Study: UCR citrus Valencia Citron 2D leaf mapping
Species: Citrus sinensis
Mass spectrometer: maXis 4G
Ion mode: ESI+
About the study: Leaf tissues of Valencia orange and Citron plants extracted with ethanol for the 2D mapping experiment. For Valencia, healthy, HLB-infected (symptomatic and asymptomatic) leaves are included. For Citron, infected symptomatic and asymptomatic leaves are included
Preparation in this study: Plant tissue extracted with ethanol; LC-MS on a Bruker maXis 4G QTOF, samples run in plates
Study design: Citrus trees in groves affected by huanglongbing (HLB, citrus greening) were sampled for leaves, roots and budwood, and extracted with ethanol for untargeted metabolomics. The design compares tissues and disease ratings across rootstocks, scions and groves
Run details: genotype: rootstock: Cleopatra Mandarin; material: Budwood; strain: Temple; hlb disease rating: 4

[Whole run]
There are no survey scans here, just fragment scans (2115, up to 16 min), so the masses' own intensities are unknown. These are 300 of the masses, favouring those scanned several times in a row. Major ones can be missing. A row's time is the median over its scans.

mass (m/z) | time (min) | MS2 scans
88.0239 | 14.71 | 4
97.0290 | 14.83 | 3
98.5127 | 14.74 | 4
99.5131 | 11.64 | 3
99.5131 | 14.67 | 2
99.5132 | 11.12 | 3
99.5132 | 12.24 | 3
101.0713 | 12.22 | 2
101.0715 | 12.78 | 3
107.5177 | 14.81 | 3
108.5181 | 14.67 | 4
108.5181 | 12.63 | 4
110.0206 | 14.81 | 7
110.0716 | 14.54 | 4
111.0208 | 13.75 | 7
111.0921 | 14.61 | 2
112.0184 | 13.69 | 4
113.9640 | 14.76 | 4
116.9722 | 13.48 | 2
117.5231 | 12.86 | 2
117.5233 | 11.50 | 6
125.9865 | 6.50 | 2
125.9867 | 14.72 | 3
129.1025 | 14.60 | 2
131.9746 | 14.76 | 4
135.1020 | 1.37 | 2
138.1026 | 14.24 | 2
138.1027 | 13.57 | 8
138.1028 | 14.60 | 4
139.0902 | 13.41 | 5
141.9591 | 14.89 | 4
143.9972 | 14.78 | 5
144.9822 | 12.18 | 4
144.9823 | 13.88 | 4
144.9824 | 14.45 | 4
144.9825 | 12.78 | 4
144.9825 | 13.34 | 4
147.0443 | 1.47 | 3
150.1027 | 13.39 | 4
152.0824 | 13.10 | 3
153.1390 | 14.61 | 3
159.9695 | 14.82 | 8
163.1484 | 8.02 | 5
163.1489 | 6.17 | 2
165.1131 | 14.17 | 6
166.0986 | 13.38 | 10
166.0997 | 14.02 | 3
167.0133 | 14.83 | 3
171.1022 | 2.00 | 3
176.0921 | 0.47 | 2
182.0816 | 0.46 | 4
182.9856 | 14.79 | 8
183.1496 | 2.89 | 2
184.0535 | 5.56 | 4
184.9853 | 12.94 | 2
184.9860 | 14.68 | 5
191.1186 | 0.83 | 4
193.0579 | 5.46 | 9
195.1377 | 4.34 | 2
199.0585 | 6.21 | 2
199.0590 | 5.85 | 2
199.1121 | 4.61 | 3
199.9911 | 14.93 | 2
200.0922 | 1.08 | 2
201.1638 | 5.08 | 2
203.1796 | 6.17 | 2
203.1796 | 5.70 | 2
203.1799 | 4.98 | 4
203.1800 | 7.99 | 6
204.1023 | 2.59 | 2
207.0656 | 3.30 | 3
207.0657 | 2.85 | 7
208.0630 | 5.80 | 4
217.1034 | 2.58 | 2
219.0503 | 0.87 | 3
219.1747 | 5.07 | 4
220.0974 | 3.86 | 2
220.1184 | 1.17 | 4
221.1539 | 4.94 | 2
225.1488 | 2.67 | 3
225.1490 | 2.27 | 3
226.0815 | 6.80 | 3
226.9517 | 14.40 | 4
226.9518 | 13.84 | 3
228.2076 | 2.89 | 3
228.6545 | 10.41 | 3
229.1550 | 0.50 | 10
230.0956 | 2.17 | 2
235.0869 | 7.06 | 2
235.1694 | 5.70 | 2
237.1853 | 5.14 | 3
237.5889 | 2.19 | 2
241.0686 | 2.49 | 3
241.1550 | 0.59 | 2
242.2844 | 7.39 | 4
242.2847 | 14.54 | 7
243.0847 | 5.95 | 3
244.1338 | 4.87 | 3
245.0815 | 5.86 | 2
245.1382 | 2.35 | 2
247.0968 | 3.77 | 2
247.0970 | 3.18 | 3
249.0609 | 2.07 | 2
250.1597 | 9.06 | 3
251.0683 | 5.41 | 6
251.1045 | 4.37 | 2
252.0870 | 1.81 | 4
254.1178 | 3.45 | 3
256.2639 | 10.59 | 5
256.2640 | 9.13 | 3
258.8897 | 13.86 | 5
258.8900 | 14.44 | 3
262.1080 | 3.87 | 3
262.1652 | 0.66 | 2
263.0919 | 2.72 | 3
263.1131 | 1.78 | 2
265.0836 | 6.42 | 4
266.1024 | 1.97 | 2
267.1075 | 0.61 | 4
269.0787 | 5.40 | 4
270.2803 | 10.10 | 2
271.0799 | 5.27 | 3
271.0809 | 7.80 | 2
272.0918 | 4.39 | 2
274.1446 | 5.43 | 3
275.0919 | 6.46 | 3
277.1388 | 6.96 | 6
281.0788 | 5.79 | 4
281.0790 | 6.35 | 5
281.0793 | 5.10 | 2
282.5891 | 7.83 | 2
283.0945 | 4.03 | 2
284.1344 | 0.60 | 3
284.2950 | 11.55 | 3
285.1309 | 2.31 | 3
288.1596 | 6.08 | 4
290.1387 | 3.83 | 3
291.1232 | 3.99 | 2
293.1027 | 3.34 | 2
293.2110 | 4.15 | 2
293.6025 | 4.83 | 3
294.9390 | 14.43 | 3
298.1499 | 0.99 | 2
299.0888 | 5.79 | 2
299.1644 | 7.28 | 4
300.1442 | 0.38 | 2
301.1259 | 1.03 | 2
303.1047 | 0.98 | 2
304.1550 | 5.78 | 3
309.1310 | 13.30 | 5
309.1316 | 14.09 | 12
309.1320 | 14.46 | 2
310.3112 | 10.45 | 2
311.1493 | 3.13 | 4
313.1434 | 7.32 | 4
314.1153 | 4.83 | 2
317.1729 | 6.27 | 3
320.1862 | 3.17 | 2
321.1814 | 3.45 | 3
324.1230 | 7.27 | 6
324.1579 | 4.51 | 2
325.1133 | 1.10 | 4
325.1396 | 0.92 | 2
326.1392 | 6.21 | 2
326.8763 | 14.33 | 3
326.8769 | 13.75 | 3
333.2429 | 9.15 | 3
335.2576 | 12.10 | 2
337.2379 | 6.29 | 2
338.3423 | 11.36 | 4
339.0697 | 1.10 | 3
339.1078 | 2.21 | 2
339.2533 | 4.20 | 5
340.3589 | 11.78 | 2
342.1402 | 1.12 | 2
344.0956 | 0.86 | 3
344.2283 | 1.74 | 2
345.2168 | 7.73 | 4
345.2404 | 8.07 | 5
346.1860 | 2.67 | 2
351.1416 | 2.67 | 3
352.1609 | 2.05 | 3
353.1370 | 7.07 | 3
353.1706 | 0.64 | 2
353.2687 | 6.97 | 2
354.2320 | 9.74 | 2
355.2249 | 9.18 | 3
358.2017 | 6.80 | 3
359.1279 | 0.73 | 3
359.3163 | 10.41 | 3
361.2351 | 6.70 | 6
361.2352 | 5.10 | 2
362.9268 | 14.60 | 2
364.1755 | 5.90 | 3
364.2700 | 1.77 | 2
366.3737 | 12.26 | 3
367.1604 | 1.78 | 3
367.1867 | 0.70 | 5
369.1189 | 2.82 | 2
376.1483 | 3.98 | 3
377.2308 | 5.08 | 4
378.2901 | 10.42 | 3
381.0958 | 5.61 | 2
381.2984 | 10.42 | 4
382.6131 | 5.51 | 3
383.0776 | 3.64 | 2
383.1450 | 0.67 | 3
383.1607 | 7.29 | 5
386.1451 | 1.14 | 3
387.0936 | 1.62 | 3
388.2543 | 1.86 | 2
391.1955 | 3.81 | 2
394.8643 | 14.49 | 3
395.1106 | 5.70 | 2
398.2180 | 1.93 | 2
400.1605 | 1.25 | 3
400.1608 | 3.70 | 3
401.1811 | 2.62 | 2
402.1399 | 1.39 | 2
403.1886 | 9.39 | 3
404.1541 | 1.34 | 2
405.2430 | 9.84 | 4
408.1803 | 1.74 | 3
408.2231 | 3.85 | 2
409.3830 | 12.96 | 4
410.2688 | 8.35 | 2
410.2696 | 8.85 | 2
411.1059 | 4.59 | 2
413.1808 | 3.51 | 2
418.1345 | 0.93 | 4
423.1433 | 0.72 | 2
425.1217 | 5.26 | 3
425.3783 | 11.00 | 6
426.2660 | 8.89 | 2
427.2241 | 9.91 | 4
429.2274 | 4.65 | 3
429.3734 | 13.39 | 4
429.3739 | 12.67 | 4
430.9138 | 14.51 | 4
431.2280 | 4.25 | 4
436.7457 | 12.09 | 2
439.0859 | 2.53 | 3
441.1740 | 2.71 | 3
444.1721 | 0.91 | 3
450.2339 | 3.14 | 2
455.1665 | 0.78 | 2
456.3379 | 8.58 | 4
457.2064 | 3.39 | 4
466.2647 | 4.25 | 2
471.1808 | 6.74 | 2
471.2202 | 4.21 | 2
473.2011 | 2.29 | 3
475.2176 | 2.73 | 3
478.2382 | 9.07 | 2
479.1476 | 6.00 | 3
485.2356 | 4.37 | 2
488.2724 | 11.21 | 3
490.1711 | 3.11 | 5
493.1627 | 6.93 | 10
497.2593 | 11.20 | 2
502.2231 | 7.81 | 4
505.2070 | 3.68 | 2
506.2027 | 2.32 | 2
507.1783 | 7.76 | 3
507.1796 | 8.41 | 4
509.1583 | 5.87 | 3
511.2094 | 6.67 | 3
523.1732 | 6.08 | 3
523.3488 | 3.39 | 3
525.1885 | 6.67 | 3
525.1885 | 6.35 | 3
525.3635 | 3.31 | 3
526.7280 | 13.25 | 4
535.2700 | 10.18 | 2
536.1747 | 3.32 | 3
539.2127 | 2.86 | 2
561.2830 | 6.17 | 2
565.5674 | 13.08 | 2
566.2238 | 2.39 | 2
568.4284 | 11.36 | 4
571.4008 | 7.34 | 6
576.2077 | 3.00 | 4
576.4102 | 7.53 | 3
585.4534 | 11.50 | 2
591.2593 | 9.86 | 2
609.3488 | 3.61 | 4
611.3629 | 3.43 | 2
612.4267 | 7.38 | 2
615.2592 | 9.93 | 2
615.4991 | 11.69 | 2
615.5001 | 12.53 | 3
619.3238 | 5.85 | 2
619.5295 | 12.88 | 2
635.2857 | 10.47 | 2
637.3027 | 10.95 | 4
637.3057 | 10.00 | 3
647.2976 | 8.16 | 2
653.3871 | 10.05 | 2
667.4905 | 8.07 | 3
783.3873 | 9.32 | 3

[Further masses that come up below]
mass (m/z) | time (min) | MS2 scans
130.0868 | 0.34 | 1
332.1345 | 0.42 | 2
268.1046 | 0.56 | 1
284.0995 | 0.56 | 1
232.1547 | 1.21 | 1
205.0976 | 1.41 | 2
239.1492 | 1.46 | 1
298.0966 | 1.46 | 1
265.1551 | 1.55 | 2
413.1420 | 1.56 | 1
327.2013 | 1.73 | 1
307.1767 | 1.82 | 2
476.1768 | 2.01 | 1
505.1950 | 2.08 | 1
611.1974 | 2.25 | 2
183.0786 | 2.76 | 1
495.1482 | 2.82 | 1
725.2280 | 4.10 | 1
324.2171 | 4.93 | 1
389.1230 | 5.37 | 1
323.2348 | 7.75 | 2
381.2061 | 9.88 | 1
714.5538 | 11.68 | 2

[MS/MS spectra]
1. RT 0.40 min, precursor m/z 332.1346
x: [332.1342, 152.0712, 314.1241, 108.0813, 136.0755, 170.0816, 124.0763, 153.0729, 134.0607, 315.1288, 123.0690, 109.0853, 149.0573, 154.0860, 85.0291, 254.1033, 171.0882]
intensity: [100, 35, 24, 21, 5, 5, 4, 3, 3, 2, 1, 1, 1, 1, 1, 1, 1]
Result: Tentatively Pyridoxine + O-Hex, Cc1ncc(COC2OC(CO)C(O)C(O)C2O)c(CO)c1O or a related isomer (C14H21NO8, [M+H]+). Confidence 0.67.
Chance of each structure for C14H21NO8 [M+H]+: Pyridoxine + O-Hex, Cc1ncc(COC2OC(CO)C(O)C(O)C2O)c(CO)c1O: 24%; Cc1ncc(COCC2OC(O)C(O)C(O)C2O)c(CO)c1O: 6%; Cc1ncc(COC2(CO)OC(CO)C(O)C2O)c(CO)c1O: 4%; not listed: 66%
Assigned peaks: 108.0813 = C7H10N+; 124.0763 = C7H10NO+; 134.0607 = C8H8NO+; 136.0755 = C8H10NO+; 152.0712 = C8H10NO2+; 170.0816 = C8H12NO3+; 314.1241 = C14H20NO7+ (H2O lost); 332.1342 = C14H22NO8+ (precursor)

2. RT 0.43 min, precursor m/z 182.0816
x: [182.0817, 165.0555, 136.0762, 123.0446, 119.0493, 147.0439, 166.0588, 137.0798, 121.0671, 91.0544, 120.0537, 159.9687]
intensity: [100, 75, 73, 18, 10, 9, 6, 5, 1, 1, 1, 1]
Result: Neutral formula C9H11NO3 ([M+H]+); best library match Tyrosine, SMILES NC(Cc1ccc(O)cc1)C(=O)O.
Assigned peaks: 119.0493 = C8H7O+ (CH5NO2 lost); 123.0446 = C7H7O2+ (C2H5NO lost); 136.0762 = C8H10NO+ (CH2O2 lost); 147.0439 = C9H7O2+ (H2O + NH3 lost); 165.0555 = C9H9O3+ (NH3 lost); 182.0817 = C9H12NO3+ (precursor)

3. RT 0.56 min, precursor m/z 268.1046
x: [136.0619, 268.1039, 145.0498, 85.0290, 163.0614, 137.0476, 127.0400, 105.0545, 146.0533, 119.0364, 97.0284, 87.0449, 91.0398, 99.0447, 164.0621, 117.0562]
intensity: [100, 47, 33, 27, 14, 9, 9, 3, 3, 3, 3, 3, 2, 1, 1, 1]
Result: Tentatively Adenosine, Nc1ncnc2c1ncn2C1OC(CO)C(O)C1O (C10H13N5O4, [M+H]+). Confidence 0.51.
Chance of each structure for C10H13N5O4 [M+H]+: Adenosine, Nc1ncnc2c1ncn2C1OC(CO)C(O)C1O: 51%; not listed: 49%
Assigned peaks: 85.0290 = C4H5O2+; 127.0400 = C6H7O3+; 136.0619 = C5H6N5+; 145.0498 = C6H9O4+; 163.0614 = C7H7N4O+; 268.1039 = C10H14N5O4+ (precursor)

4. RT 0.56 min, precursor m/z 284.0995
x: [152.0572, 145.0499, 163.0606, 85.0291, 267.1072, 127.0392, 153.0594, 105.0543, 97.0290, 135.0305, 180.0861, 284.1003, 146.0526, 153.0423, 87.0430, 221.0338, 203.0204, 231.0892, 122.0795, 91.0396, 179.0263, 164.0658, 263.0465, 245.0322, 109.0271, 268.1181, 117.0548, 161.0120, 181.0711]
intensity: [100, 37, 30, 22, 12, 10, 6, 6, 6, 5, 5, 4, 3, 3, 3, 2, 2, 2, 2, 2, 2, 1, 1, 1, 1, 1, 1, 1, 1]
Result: Tentatively Guanosine, Nc1nc2c(ncn2C2OC(CO)C(O)C2O)c(=O)[nH]1 or a related isomer (C10H13N5O5, [M+H]+). Confidence 0.61.
Chance of each structure for C10H13N5O5 [M+H]+: Crotonoside, Nc1nc(O)nc2c1ncn2C1OC(CO)C(O)C1O: 5%; Guanosine, Nc1nc2c(ncn2C2OC(CO)C(O)C2O)c(=O)[nH]1: 5%; not listed: 90%
Assigned peaks: 85.0291 = C4H5O2+; 97.0290 = C5H5O2+; 105.0543 = C4H9O3+; 127.0392 = C6H7O3+; 135.0305 = C5H3N4O+; 145.0499 = C6H9O4+; 152.0572 = C5H6N5O+; 163.0606 = C6H11O5+; 284.1003 = C10H14N5O5+ (precursor)

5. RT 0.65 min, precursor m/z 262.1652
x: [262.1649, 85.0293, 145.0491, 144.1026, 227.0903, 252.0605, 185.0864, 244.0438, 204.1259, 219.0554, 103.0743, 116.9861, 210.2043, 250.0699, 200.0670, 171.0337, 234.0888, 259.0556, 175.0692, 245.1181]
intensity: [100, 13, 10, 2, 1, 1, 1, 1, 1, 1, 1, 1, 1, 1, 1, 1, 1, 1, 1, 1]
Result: acylcarnitine; CAR 5:0;O; C12H23NO5; [M+H]+.
Assigned peaks: 85.0293 = C4H5O2+; 144.1026 = C7H14NO2+; 145.0491 = C6H9O4+; 262.1649 = C12H24NO5+ (precursor)

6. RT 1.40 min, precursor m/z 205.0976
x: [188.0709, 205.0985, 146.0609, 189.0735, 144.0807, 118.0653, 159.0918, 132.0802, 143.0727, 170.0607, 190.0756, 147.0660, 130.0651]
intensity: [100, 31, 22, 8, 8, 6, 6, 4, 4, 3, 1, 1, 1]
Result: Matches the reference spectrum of Tryptophan. Formula C11H12N2O2, ion [M+H]+, structure c1cccc2c(CC(N)C(=O)O)c[nH]c12. The isomer O=C(O)CNCc1c[nH]c2ccccc12 fits about as well.
Assigned peaks: 118.0653 = C8H8N+ (C3H5NO2 lost); 144.0807 = C10H10N+ (CH3NO2 lost); 146.0609 = C9H8NO+ (C2H5NO lost); 159.0918 = C10H11N2+ (CH2O2 lost); 170.0607 = C11H8NO+ (H2O + NH3 lost); 188.0709 = C11H10NO2+ (NH3 lost); 205.0985 = C11H13N2O2+ (precursor)

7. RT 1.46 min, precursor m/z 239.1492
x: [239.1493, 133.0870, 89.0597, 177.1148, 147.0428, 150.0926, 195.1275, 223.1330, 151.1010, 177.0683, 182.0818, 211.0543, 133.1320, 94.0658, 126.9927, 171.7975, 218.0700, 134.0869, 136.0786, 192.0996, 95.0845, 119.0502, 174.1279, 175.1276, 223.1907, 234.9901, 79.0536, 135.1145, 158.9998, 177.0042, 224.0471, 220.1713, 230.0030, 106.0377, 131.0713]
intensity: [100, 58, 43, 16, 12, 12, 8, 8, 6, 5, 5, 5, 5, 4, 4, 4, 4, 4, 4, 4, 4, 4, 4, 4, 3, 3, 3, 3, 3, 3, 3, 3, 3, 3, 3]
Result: Tentatively pentaethylene glycol, OCCOCCOCCOCCOCCO (C10H22O6, [M+H]+). Confidence 0.52.
Chance of each structure for C10H22O6 [M+H]+: pentaethylene glycol, OCCOCCOCCOCCOCCO: 52%; not listed: 48%
Assigned peaks: 79.0536 = C6H7+; 89.0597 = C4H9O2+; 119.0502 = C8H7O+; 131.0713 = C6H11O3+; 133.0870 = C6H13O3+; 239.1493 = C10H23O6+ (precursor)

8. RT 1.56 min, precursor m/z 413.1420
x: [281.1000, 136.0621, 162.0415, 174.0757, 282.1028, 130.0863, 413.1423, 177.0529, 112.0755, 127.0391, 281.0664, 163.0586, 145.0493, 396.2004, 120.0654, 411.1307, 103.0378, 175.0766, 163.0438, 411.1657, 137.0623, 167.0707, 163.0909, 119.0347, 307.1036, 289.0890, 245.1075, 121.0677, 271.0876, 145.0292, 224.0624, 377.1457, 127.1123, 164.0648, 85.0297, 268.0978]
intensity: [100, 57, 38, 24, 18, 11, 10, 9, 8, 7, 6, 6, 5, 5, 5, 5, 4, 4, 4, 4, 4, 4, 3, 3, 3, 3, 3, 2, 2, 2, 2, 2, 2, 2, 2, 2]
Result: Tentatively N6-Threonylcarbamoyladenosine, CC(O)C(NC(=O)Nc1ncnc2c1ncn2C1OC(CO)C(O)C1O)C(=O)O (C15H20N6O8, [M+H]+). Confidence 0.68.
Chance of each structure for C15H20N6O8 [M+H]+: N6-Threonylcarbamoyladenosine, CC(O)C(NC(=O)Nc1ncnc2c1ncn2C1OC(CO)C(O)C1O)C(=O)O: 68%; not listed: 32%
Assigned peaks: 112.0755 = C6H10NO+; 120.0654 = C4H10NO3+; 127.0391 = C6H7O3+; 130.0863 = C6H12NO2+; 136.0621 = C5H6N5+; 145.0493 = C6H9O4+; 162.0415 = C6H4N5O+; 177.0529 = C6H5N6O+; 281.1000 = C10H13N6O4+; 413.1423 = C15H21N6O8+ (precursor)

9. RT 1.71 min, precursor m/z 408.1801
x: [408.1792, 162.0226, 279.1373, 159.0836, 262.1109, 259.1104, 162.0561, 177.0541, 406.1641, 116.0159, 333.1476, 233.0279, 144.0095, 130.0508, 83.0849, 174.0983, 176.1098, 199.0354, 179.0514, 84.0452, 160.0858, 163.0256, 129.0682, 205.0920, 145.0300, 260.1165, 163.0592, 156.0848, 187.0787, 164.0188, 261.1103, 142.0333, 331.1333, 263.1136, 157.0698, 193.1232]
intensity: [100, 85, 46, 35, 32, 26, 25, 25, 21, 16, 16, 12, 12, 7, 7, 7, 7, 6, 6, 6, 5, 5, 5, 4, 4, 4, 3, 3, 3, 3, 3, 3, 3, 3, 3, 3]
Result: Tentatively CCCC(CCO)SCC(NC(=O)CCC(N)C(=O)O)C(=O)NCC(=O)O or a related isomer (C16H29N3O7S, [M+H]+). Confidence 0.51.
Chance of each structure for C16H29N3O7S [M+H]+: CCCC(CCO)SCC(NC(=O)CCC(N)C(=O)O)C(=O)NCC(=O)O: 23%; not listed: 77%
Assigned peaks: 83.0849 = C6H11+; 84.0452 = C4H6NO+; 116.0159 = C4H6NOS+; 130.0508 = C5H8NO3+; 159.0836 = C8H15OS+; 162.0226 = C5H8NO3S+; 162.0561 = C9H8NO2+; 177.0541 = C8H7N3O2+•; 199.0354 = C7H7N2O5+; 233.0279 = C6H7N3O7+•; 262.1109 = C11H20NO4S+; 279.1373 = C11H23N2O4S+; 333.1476 = C14H25N2O5S+ (C2H5NO2 lost); 408.1792 = C16H30N3O7S+ (precursor)

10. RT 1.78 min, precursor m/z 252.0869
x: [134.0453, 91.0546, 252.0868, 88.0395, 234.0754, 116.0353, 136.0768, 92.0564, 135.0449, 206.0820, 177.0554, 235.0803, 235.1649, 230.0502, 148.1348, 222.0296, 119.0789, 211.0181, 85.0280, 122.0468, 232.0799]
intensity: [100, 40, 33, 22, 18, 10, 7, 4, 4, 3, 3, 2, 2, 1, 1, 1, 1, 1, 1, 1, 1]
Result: Level 2: Phenylacetylaspartic acid | C12H13NO5 | [M+H]+ | C(=O)(Cc1ccccc1)NC(CC(=O)O)C(=O)O.
Assigned peaks: 88.0395 = C3H6NO2+; 91.0546 = C7H7+ benzyl/tropylium; 116.0353 = C4H6NO3+; 134.0453 = C4H8NO4+ (piece *NC(CC(=O)O)C(=O)O); 136.0768 = C8H10NO+ (piece *NC(=O)Cc1ccccc1); 206.0820 = C11H12NO3+ (CH2O2 lost); 252.0868 = C12H14NO5+ (precursor)

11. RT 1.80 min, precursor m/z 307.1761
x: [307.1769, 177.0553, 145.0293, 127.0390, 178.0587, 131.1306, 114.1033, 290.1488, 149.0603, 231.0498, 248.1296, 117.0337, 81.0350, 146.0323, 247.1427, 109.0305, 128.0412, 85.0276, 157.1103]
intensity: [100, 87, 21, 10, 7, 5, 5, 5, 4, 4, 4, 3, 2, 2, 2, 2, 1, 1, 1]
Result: Formula C15H22N4O3, ion [M+H]+. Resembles Feruloyl agmatine (COc1cc(C=CC(=O)NCCCCN=C(N)N)ccc1O) but not peak for peak; possibly an isomer.
Assigned peaks: 114.1033 = C5H12N3+; 117.0337 = C8H5O+; 145.0293 = C9H5O2+; 149.0603 = C9H9O2+; 177.0553 = C10H9O3+; 248.1296 = C14H18NO3+ (CH5N3 lost); 307.1769 = C15H23N4O3+ (precursor)

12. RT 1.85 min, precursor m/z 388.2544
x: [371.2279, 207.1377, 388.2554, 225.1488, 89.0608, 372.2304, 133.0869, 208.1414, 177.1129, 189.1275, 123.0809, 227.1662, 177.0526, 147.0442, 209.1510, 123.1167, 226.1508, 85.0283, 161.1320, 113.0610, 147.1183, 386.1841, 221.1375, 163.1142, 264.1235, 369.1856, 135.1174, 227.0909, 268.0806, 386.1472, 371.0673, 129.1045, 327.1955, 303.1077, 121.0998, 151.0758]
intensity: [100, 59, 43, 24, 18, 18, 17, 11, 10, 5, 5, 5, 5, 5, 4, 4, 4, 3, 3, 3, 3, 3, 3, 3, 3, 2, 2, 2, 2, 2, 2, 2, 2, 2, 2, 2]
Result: [M+NH4]+ of C16H34O9, probably Octaethylene glycol, OCCOCCOCCOCCOCCOCCOCCOCCO. Confidence 0.81. Likely class: Organooxygen compounds.
Chance of each structure for C16H34O9 [M+NH4]+: Octaethylene glycol, OCCOCCOCCOCCOCCOCCOCCOCCO: 81%; not listed: 19%
Assigned peaks: 89.0608 = C4H9O2+ (piece *CCOCCO); 123.0809 = C8H11O+; 133.0869 = C6H13O3+ (piece *CCOCCOCCO); 147.0442 = C9H7O2+; 177.1129 = C8H17O4+ (piece *CCOCCOCCOCCO); 189.1275 = C13H17O+; 207.1377 = C13H19O2+; 225.1488 = C13H21O3+; 371.2279 = C16H35O9+ (NH3 lost); 388.2554 = C16H38NO9+ (precursor)

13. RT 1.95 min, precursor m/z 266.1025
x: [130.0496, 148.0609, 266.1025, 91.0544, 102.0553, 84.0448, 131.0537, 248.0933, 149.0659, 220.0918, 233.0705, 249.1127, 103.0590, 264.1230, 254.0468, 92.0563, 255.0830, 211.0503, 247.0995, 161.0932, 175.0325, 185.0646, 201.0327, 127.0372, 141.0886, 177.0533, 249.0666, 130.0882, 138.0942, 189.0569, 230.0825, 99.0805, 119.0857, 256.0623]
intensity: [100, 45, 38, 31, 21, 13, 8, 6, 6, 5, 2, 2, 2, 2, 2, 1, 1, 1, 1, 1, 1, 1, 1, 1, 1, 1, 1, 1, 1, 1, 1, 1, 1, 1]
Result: N-Phenylacetylglutamic acid, C13H15NO5, [M+H]+, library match (level 2). SMILES C(=O)(Cc1ccccc1)NC(CCC(=O)O)C(=O)O.
Assigned peaks: 84.0448 = C4H6NO+; 91.0544 = C7H7+ benzyl/tropylium; 102.0553 = C4H8NO2+; 130.0496 = C5H8NO3+; 148.0609 = C5H10NO4+ (piece *NC(CCC(=O)O)C(=O)O); 266.1025 = C13H16NO5+ (precursor)

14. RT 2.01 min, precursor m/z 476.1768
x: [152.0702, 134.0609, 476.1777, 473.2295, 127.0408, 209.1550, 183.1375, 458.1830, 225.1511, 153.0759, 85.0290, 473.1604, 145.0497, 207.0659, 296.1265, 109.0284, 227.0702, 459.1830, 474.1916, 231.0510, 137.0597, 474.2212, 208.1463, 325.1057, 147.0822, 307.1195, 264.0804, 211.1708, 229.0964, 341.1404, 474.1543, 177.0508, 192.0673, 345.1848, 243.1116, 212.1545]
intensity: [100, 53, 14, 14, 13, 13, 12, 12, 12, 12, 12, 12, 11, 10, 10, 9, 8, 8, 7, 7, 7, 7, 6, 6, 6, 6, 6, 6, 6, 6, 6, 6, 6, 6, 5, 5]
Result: Tentatively NC(=O)C(OC1OC(COC2OC(CO)C(O)C(O)C2O)C(O)C(O)C1O)c1ccccc1 or a related isomer (C20H29NO12, [M+H]+). Confidence 0.58.
Chance of each structure for C20H29NO12 [M+H]+: NC(=O)C(OC1OC(COC2OC(CO)C(O)C(O)C2O)C(O)C(O)C1O)c1ccccc1: 18%; not listed: 82%
Assigned peaks: 85.0290 = C4H5O2+; 109.0284 = C6H5O2+; 134.0609 = C8H8NO+; 137.0597 = C8H9O2+; 145.0497 = C6H9O4+; 152.0702 = C8H10NO2+; 207.0659 = C11H11O4+; 209.1550 = C13H21O2+; 211.1708 = C13H23O2+; 225.1511 = C16H19N+•; 227.0702 = C14H11O3+; 231.0510 = C9H11O7+; 307.1195 = C16H19O6+; 476.1777 = C20H30NO12+ (precursor)

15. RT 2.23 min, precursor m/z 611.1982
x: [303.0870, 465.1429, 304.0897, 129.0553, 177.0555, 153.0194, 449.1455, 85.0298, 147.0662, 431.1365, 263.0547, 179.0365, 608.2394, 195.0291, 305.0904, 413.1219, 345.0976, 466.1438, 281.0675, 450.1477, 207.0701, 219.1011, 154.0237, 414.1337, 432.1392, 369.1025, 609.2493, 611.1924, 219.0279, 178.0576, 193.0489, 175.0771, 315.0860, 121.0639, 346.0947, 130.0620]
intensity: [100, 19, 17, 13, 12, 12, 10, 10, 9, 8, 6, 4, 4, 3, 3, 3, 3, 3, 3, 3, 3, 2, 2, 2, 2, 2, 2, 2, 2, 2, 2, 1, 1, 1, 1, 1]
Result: Formula C28H34O15, ion [M+H]+. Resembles Hesperidin (COc1ccc(C2CC(=O)c3c(O)cc(OC4OC(COC5OC(C)C(O)C(O)C5O)C(O)C(O)C4O)cc3O2)cc1O) but not peak for peak; possibly an isomer. The spectrum does not separate it from 7-[(2-O-alpha-L-Rhamnopyranosyl-beta-D-glucopyranosyl)oxy]-4',5-dihydroxy-3'-methoxyflavanone (COc1cc(C2CC(=O)c3c(O)cc(OC4OC(CO)C(O)C(O)C4OC4OC(C)C(O)C(O)C4O)cc3O2)ccc1O).
Assigned peaks: 129.0553 = C6H9O3+; 147.0662 = C6H11O4+; 153.0194 = C7H5O4+; 177.0555 = C10H9O3+; 195.0291 = C9H7O5+; 263.0547 = C13H11O6+; 303.0870 = C16H15O6+; 345.0976 = C18H17O7+; 369.1025 = C13H21O12+; 431.1365 = C22H23O9+; 449.1455 = C22H25O10+; 611.1924 = C28H35O15+ (precursor)

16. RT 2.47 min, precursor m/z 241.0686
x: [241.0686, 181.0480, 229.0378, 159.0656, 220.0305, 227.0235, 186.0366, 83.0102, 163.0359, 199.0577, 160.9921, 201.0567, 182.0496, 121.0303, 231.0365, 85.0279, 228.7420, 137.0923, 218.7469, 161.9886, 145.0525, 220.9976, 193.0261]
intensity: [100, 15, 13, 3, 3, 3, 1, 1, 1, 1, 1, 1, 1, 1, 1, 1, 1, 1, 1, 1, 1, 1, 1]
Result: [M+Na]+ of C9H14O6, probably triacetin, CC(=O)OCC(COC(C)=O)OC(C)=O.

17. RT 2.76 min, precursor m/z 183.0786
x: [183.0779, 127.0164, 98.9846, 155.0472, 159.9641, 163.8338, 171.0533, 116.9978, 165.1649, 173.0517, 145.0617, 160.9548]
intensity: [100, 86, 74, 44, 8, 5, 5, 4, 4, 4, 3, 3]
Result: [M+H]+ of C6H15O4P: Triethyl phosphate, CCOP(=O)(OCC)OCC. Confidence 0.96. Likely class: Organic phosphoric acids and derivatives.
Chance of each structure for C6H15O4P [M+H]+: Triethyl phosphate, CCOP(=O)(OCC)OCC: 96%; not listed: 4%
Assigned peaks: 98.9846 = H4O4P+ (C6H12 lost); 127.0164 = C2H8O4P+ (C4H8 lost); 155.0472 = C4H12O4P+ (C2H4 lost); 183.0779 = C6H16O4P+ (precursor)

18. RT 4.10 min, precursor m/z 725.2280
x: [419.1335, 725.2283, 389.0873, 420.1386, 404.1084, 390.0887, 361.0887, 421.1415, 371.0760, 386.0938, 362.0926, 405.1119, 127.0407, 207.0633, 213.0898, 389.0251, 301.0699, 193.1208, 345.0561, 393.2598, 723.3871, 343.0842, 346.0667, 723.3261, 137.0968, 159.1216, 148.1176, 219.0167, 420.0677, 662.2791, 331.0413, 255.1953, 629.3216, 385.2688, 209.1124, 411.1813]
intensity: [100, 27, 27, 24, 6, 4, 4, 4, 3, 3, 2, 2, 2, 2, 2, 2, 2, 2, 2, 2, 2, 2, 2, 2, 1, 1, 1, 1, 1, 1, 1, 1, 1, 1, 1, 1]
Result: Tentatively Natsudaidain 3-(4-O-3-hydroxy-3-methylglutaroylglucoside), COc1ccc(-c2oc3c(OC)c(OC)c(OC)c(OC)c3c(=O)c2OC2OC(CO)C(OC(=O)CC(C)(O)CC(=O)O)C(O)C2O)cc1OC or a related isomer (C33H40O18, [M+H]+). Confidence 0.53. Likely class: Flavonoids.
Chance of each structure for C33H40O18 [M+H]+: Natsudaidain 3-(4-O-3-hydroxy-3-methylglutaroylglucoside), COc1ccc(-c2oc3c(OC)c(OC)c(OC)c(OC)c3c(=O)c2OC2OC(CO)C(OC(=O)CC(C)(O)CC(=O)O)C(O)C2O)cc1OC: 43%; COc1ccc(-c2oc3c(OC)c(OC)c(OC)c(OC)c3c(=O)c2OC2OC(COC(=O)CC(C)(O)CC(=O)O)C(O)C(O)C2O)cc1OC: 36%; not listed: 21%
Assigned peaks: 389.0873 = C19H17O9+; 419.1335 = C21H23O9+; 725.2283 = C33H41O18+ (precursor)

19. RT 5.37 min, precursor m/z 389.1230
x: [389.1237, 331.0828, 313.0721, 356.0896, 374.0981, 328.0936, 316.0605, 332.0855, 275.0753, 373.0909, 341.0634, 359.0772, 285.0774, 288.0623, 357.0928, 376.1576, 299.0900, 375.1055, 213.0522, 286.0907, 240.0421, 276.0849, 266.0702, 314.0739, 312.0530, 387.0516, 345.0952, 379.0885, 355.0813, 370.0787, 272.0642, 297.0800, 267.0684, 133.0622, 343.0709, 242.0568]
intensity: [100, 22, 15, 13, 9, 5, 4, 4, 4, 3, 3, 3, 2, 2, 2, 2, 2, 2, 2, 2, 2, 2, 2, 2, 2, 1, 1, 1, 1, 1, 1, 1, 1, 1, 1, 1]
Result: Likely Artemetin, COc1ccc(-c2oc3cc(OC)c(OC)c(O)c3c(=O)c2OC)cc1OC or a close isomer (C20H20O8, [M+H]+). A better scan would help confirm this. Confidence 0.73.
Chance of each structure for C20H20O8 [M+H]+: Artemetin, COc1ccc(-c2oc3cc(OC)c(OC)c(O)c3c(=O)c2OC)cc1OC: 20%; COc1cc(OC)cc(-c2oc3cc(OC)c(O)c(OC)c3c(=O)c2OC)c1: 3%; Myricetin 3,7,3',4',5'-O-Methylether, COc1cc(O)c2c(=O)c(OC)c(-c3cc(OC)c(OC)c(OC)c3)oc2c1: 3%; 8-C-Methylquercetagetin 3,6,7,4'-tetramethyl ether, COc1ccc(-c2oc3c(C)c(OC)c(OC)c(O)c3c(=O)c2OC)cc1O: 3%; not listed: 71%
Assigned peaks: 285.0774 = C16H13O5+; 313.0721 = C17H13O6+ (C3H8O2 lost); 331.0828 = C17H15O7+ (C3H6O lost); 355.0813 = C19H15O7+; 356.0896 = C19H16O7+•; 359.0772 = C18H15O8+ (C2H6 lost); 389.1237 = C20H21O8+ (precursor)

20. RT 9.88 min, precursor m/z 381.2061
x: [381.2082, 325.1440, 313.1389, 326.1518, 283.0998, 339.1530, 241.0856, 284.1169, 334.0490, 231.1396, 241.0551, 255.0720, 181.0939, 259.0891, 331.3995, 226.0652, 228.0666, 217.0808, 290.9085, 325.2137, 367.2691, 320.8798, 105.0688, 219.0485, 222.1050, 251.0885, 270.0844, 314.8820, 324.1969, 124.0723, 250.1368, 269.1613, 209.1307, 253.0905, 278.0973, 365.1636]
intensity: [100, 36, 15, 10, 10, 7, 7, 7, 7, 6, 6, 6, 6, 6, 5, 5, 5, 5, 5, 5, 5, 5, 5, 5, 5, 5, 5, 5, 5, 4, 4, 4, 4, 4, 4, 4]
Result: Tentatively Clausarin, C=CC(C)(C)c1cc2c(O)c3c(c(C(C)(C)C=C)c2oc1=O)OC(C)(C)C=C3 (C24H28O4, [M+H]+).

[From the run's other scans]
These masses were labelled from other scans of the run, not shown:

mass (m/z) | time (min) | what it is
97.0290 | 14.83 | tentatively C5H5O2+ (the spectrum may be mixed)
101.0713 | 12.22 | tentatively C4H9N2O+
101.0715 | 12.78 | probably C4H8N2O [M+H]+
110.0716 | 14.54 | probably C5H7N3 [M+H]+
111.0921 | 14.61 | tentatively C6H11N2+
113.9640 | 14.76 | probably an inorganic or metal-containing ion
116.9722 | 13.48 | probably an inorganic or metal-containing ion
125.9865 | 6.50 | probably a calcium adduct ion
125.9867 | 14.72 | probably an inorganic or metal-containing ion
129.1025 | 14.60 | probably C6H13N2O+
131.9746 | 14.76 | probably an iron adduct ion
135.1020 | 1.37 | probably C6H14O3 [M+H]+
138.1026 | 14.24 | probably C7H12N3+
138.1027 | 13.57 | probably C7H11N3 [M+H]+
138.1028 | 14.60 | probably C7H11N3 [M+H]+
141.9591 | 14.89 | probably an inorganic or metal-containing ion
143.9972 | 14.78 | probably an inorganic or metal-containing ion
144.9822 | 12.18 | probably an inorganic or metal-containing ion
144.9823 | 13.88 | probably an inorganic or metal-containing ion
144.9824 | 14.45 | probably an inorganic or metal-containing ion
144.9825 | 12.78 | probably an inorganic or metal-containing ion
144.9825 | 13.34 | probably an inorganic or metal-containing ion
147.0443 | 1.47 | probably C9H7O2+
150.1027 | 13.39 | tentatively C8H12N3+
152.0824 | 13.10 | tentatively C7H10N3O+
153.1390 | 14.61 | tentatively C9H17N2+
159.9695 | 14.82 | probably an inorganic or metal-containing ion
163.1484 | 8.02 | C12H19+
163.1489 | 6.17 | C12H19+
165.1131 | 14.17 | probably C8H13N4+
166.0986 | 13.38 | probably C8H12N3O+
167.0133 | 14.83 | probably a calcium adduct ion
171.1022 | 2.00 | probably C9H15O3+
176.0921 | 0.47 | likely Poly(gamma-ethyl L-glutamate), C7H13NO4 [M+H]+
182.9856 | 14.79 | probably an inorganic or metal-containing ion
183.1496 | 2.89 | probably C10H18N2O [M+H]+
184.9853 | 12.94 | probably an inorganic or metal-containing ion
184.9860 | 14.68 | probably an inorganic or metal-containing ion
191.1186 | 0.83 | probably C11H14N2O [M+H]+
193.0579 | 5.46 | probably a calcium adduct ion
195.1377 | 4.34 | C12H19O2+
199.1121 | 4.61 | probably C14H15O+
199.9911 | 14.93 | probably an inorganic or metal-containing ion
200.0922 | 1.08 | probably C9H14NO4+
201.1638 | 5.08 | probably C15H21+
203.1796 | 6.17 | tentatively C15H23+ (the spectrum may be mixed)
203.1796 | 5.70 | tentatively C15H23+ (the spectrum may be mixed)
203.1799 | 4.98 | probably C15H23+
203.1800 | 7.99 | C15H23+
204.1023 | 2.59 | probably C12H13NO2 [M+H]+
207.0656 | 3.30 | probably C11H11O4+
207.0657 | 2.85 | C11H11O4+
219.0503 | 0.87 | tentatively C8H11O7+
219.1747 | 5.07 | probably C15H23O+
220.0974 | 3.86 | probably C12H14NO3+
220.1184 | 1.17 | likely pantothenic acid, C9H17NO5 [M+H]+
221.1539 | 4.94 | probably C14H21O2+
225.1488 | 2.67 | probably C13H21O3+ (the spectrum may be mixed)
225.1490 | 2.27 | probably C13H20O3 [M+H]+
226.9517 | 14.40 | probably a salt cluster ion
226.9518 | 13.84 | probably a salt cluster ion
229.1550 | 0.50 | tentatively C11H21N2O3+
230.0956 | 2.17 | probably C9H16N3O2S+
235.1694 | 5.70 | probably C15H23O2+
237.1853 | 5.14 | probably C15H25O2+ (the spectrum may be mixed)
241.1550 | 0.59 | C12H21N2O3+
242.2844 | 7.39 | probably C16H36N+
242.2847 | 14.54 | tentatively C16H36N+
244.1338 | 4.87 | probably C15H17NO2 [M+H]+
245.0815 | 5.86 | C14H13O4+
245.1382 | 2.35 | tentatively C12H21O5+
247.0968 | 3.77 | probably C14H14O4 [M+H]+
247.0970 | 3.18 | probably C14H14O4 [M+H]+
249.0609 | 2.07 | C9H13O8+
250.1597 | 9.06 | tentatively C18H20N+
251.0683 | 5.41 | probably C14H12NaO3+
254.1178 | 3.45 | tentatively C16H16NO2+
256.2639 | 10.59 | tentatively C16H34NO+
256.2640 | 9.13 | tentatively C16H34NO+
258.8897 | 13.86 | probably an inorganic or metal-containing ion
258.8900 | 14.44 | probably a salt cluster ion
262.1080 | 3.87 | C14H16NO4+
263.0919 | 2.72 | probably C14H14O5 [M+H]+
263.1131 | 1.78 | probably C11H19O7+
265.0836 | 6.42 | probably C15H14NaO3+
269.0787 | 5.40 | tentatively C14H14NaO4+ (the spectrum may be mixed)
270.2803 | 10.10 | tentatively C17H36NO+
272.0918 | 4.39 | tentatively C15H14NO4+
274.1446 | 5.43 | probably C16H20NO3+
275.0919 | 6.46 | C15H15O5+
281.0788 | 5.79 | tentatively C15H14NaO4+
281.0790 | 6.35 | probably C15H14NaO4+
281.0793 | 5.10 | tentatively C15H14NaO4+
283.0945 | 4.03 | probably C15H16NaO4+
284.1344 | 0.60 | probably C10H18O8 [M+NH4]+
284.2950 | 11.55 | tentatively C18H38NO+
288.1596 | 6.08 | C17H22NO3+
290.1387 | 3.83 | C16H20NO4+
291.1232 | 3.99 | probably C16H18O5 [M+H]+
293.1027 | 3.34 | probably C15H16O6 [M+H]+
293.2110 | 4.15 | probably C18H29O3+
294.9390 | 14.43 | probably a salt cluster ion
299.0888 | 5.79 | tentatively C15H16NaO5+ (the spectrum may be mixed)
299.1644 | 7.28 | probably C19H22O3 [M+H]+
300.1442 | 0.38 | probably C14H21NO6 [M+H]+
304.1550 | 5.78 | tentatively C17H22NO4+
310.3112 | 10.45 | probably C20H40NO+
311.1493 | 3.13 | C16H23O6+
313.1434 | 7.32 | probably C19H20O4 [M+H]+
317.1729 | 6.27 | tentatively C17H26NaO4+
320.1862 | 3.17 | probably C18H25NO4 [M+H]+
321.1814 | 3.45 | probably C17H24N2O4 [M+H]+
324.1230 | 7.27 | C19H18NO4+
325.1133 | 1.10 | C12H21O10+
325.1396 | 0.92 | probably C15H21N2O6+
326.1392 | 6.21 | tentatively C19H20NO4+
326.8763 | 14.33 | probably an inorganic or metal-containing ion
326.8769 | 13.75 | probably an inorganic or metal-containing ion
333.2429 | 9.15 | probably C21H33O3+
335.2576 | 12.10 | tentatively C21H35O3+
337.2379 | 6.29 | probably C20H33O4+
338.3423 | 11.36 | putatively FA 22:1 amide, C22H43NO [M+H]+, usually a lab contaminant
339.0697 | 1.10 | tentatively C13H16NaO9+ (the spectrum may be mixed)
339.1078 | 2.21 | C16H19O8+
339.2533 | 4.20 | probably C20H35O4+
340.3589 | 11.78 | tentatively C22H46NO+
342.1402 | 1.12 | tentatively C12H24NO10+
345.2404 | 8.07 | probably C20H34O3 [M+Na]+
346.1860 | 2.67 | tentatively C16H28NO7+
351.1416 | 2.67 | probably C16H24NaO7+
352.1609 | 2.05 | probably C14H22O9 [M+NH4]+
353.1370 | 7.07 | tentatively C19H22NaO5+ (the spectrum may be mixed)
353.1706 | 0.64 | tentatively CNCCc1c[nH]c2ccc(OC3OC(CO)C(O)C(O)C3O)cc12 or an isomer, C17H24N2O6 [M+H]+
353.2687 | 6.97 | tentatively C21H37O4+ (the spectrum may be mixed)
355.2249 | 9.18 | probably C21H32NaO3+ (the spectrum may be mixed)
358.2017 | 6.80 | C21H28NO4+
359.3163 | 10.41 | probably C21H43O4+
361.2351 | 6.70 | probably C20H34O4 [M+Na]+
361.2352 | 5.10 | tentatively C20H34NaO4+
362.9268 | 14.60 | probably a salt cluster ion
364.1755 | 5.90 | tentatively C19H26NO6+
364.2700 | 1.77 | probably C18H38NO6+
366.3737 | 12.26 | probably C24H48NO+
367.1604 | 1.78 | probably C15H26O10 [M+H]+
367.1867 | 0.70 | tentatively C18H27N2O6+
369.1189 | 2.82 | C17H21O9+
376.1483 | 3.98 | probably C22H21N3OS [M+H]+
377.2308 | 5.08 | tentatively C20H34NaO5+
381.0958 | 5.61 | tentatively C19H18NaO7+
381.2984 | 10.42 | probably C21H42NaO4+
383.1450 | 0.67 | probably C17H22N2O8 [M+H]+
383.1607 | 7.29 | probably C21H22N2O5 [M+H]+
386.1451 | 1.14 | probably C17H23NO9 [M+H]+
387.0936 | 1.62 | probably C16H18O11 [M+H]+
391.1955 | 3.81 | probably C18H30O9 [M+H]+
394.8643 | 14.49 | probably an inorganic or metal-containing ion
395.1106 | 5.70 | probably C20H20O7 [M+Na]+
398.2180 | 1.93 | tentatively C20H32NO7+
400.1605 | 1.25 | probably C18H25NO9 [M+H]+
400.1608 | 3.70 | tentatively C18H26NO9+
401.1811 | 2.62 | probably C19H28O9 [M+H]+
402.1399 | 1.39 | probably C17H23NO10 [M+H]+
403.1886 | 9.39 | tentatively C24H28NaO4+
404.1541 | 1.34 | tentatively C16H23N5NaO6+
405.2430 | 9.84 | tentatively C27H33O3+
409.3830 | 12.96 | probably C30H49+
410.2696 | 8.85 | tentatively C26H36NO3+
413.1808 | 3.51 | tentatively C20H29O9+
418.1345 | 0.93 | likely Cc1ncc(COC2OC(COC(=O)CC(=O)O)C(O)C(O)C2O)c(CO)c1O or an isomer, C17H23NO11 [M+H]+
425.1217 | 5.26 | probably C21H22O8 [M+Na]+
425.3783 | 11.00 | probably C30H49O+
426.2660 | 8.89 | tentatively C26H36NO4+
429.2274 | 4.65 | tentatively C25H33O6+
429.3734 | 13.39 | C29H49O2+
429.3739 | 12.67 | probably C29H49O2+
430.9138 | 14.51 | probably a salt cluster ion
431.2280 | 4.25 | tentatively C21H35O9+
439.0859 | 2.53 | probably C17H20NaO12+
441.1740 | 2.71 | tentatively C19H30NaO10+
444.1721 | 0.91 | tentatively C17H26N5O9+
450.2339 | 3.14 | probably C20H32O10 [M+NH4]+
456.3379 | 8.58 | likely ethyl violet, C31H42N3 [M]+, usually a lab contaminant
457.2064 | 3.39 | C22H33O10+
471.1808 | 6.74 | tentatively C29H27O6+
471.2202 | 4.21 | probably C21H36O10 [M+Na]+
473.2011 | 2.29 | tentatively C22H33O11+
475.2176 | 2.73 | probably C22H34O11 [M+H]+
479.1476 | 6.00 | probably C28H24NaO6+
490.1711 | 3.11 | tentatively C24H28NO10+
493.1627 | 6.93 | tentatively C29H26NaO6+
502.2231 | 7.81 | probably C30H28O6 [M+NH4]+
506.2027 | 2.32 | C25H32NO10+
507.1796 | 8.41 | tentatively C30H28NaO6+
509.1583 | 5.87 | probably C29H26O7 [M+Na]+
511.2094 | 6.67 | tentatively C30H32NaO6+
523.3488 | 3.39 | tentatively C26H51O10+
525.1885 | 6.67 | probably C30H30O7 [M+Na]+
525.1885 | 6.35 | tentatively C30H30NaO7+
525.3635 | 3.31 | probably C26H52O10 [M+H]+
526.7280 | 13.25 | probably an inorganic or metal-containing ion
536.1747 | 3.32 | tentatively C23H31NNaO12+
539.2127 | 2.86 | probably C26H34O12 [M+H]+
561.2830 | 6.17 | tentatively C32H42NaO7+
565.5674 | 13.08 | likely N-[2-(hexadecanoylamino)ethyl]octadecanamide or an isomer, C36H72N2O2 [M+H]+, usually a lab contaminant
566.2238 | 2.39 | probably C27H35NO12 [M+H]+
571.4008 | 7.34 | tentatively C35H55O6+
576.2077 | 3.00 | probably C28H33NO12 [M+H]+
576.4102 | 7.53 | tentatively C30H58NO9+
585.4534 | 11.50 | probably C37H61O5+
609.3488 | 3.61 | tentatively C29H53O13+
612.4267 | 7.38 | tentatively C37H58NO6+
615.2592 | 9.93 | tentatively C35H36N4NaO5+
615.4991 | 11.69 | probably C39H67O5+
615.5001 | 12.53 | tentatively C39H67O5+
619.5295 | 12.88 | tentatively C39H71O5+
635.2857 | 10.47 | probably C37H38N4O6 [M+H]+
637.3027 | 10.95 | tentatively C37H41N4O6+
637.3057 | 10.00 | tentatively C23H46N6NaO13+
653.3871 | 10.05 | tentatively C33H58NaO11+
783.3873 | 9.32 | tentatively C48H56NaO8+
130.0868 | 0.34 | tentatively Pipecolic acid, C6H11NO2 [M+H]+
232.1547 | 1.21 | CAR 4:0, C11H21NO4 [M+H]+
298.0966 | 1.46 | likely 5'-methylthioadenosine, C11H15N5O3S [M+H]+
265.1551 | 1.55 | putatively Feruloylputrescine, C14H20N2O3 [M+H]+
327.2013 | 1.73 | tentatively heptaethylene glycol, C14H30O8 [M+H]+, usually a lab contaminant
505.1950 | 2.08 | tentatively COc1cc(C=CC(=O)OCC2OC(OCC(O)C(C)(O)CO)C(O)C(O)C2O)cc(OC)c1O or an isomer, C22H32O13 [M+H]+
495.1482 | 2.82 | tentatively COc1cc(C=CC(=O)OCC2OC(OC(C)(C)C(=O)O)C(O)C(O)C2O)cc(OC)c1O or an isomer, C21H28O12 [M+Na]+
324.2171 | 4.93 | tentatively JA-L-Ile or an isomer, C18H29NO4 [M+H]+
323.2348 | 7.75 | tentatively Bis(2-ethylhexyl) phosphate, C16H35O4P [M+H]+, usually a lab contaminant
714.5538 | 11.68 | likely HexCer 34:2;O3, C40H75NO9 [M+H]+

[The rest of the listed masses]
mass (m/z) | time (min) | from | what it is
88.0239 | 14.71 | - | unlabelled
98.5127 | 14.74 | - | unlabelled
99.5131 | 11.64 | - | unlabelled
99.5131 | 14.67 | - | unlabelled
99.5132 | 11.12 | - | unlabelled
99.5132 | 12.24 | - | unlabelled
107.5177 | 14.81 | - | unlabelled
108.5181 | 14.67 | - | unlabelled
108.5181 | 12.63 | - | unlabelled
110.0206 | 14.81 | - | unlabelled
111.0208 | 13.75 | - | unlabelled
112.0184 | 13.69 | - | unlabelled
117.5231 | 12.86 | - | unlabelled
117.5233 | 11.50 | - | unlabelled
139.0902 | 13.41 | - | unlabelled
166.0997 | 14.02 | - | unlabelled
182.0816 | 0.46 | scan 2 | putatively Tyrosine, C9H11NO3 [M+H]+
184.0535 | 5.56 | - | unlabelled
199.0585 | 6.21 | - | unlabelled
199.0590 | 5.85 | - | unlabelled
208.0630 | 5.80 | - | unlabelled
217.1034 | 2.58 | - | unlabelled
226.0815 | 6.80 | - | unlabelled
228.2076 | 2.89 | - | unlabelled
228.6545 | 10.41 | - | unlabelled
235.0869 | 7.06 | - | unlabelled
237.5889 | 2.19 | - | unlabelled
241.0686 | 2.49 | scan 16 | likely triacetin, C9H14O6 [M+Na]+
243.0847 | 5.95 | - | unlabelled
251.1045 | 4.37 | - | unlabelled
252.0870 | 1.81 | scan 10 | putatively Phenylacetylaspartic acid, C12H13NO5 [M+H]+
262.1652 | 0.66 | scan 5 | CAR 5:0;O, C12H23NO5 [M+H]+
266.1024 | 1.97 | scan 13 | putatively N-Phenylacetylglutamic acid, C13H15NO5 [M+H]+
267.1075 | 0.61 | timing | probably [M+H]+ of the molecule that gives 284.1344 (C10H18O8)
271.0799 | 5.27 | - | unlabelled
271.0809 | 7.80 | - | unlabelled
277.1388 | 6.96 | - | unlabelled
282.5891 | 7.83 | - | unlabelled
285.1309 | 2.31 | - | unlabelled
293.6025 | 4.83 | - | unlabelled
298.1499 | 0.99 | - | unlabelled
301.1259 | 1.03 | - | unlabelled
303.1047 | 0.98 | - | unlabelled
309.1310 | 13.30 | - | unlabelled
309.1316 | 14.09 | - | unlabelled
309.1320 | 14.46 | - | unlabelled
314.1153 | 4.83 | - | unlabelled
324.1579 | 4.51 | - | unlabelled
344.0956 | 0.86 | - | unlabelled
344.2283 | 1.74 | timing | probably [M+NH4]+ of the molecule that gives 327.2013 (tentatively heptaethylene glycol), usually a lab contaminant
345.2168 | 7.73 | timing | probably [M+Na]+ of the molecule that gives 323.2348 (tentatively Bis(2-ethylhexyl) phosphate), usually a lab contaminant
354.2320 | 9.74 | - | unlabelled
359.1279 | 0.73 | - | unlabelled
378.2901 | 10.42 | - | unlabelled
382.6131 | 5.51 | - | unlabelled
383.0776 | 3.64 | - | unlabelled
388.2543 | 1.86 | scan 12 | likely Octaethylene glycol, C16H34O9 [M+NH4]+, usually a lab contaminant
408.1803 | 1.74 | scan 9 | tentatively CCCC(CCO)SCC(NC(=O)CCC(N)C(=O)O)C(=O)NCC(=O)O or an isomer, C16H29N3O7S [M+H]+
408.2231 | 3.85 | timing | probably [M+NH4]+ of the molecule that gives 391.1955 (C18H30O9)
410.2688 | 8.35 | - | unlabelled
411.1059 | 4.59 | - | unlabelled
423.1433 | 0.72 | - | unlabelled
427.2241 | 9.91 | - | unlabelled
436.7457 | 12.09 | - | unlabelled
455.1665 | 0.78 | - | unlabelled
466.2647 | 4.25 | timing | probably [M+NH4]+ of the molecule that gives 471.2202 (C21H36O10)
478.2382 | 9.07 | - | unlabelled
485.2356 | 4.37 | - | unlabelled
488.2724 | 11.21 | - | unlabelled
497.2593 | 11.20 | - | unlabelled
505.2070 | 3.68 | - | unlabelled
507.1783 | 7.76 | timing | probably [M+Na]+ of the molecule that gives 502.2231 (C30H28O6)
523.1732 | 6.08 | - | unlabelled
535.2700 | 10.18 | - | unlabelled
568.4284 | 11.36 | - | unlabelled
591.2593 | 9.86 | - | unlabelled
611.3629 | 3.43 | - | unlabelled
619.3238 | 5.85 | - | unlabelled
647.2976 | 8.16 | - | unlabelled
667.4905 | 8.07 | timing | probably [2M+Na]+ of the molecule that gives 345.2404 (C20H34O3)
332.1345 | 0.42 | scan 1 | tentatively Pyridoxine + O-Hex or an isomer, C14H21NO8 [M+H]+
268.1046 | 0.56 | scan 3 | tentatively Adenosine, C10H13N5O4 [M+H]+
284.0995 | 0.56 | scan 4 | tentatively Guanosine or an isomer, C10H13N5O5 [M+H]+
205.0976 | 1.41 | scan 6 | putatively Tryptophan or an isomer, C11H12N2O2 [M+H]+
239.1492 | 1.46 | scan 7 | tentatively pentaethylene glycol, C10H22O6 [M+H]+, usually a lab contaminant
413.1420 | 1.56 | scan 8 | tentatively N6-Threonylcarbamoyladenosine, C15H20N6O8 [M+H]+
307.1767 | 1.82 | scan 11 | tentatively Feruloyl agmatine or an isomer, C15H22N4O3 [M+H]+
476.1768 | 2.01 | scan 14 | tentatively NC(=O)C(OC1OC(COC2OC(CO)C(O)C(O)C2O)C(O)C(O)C1O)c1ccccc1 or an isomer, C20H29NO12 [M+H]+
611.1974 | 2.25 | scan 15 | tentatively Hesperidin or an isomer, C28H34O15 [M+H]+
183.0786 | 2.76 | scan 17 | Triethyl phosphate, C6H15O4P [M+H]+, usually a lab contaminant
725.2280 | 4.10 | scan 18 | tentatively Natsudaidain 3-(4-O-3-hydroxy-3-methylglutaroylglucoside) or an isomer, C33H40O18 [M+H]+
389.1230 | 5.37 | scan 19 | likely Artemetin or an isomer, C20H20O8 [M+H]+
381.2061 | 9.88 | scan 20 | tentatively Clausarin, C24H28O4 [M+H]+

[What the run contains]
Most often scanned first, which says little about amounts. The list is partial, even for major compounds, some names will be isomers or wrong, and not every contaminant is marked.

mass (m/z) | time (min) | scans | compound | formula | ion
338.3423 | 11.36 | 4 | putatively FA 22:1 amide, usually a lab contaminant | C22H43NO | [M+H]+
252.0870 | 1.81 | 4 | putatively Phenylacetylaspartic acid | C12H13NO5 | [M+H]+
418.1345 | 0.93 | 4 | likely Cc1ncc(COC2OC(COC(=O)CC(=O)O)C(O)C(O)C2O)c(CO)c1O or an isomer | C17H23NO11 | [M+H]+
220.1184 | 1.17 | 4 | likely pantothenic acid | C9H17NO5 | [M+H]+
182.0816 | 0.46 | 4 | putatively Tyrosine | C9H11NO3 | [M+H]+
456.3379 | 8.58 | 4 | likely ethyl violet, usually a lab contaminant | C31H42N3 | [M]+
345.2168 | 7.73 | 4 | tentatively Bis(2-ethylhexyl) phosphate, usually a lab contaminant | C16H35O4P | probably [M+Na]+
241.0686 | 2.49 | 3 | likely triacetin | C9H14O6 | [M+Na]+
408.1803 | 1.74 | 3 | tentatively CCCC(CCO)SCC(NC(=O)CCC(N)C(=O)O)C(=O)NCC(=O)O or an isomer | C16H29N3O7S | [M+H]+
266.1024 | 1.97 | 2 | putatively N-Phenylacetylglutamic acid | C13H15NO5 | [M+H]+
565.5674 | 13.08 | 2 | likely N-[2-(hexadecanoylamino)ethyl]octadecanamide or an isomer, usually a lab contaminant | C36H72N2O2 | [M+H]+
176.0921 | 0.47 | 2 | likely Poly(gamma-ethyl L-glutamate) | C7H13NO4 | [M+H]+
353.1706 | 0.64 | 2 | tentatively CNCCc1c[nH]c2ccc(OC3OC(CO)C(O)C(O)C3O)cc12 or an isomer | C17H24N2O6 | [M+H]+
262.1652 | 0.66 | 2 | CAR 5:0;O | C12H23NO5 | [M+H]+
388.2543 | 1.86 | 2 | likely Octaethylene glycol, usually a lab contaminant | C16H34O9 | [M+NH4]+
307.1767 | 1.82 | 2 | tentatively Feruloyl agmatine or an isomer | C15H22N4O3 | [M+H]+
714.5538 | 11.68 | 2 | likely HexCer 34:2;O3 | C40H75NO9 | [M+H]+
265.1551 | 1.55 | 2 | putatively Feruloylputrescine | C14H20N2O3 | [M+H]+
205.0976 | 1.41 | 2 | putatively Tryptophan or an isomer | C11H12N2O2 | [M+H]+
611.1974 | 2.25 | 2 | tentatively Hesperidin or an isomer | C28H34O15 | [M+H]+
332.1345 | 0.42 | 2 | tentatively Pyridoxine + O-Hex or an isomer | C14H21NO8 | [M+H]+
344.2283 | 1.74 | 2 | tentatively heptaethylene glycol, usually a lab contaminant | C14H30O8 | probably [M+NH4]+
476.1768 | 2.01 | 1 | tentatively NC(=O)C(OC1OC(COC2OC(CO)C(O)C(O)C2O)C(O)C(O)C1O)c1ccccc1 or an isomer | C20H29NO12 | [M+H]+
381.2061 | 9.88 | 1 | tentatively Clausarin | C24H28O4 | [M+H]+
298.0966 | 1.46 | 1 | likely 5'-methylthioadenosine | C11H15N5O3S | [M+H]+
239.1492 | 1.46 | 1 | tentatively pentaethylene glycol, usually a lab contaminant | C10H22O6 | [M+H]+
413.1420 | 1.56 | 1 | tentatively N6-Threonylcarbamoyladenosine | C15H20N6O8 | [M+H]+
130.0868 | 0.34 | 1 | tentatively Pipecolic acid | C6H11NO2 | [M+H]+
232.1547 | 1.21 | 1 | CAR 4:0 | C11H21NO4 | [M+H]+
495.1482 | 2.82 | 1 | tentatively COc1cc(C=CC(=O)OCC2OC(OC(C)(C)C(=O)O)C(O)C(O)C2O)cc(OC)c1O or an isomer | C21H28O12 | [M+Na]+
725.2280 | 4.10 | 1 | tentatively Natsudaidain 3-(4-O-3-hydroxy-3-methylglutaroylglucoside) or an isomer | C33H40O18 | [M+H]+
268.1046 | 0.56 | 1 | tentatively Adenosine | C10H13N5O4 | [M+H]+
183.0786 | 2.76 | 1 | Triethyl phosphate, usually a lab contaminant | C6H15O4P | [M+H]+
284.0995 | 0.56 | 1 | tentatively Guanosine or an isomer | C10H13N5O5 | [M+H]+
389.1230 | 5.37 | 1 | likely Artemetin or an isomer | C20H20O8 | [M+H]+
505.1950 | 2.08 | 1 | tentatively COc1cc(C=CC(=O)OCC2OC(OCC(O)C(C)(O)CO)C(O)C(O)C2O)cc(OC)c1O or an isomer | C22H32O13 | [M+H]+
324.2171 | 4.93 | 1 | tentatively JA-L-Ile or an isomer | C18H29NO4 | [M+H]+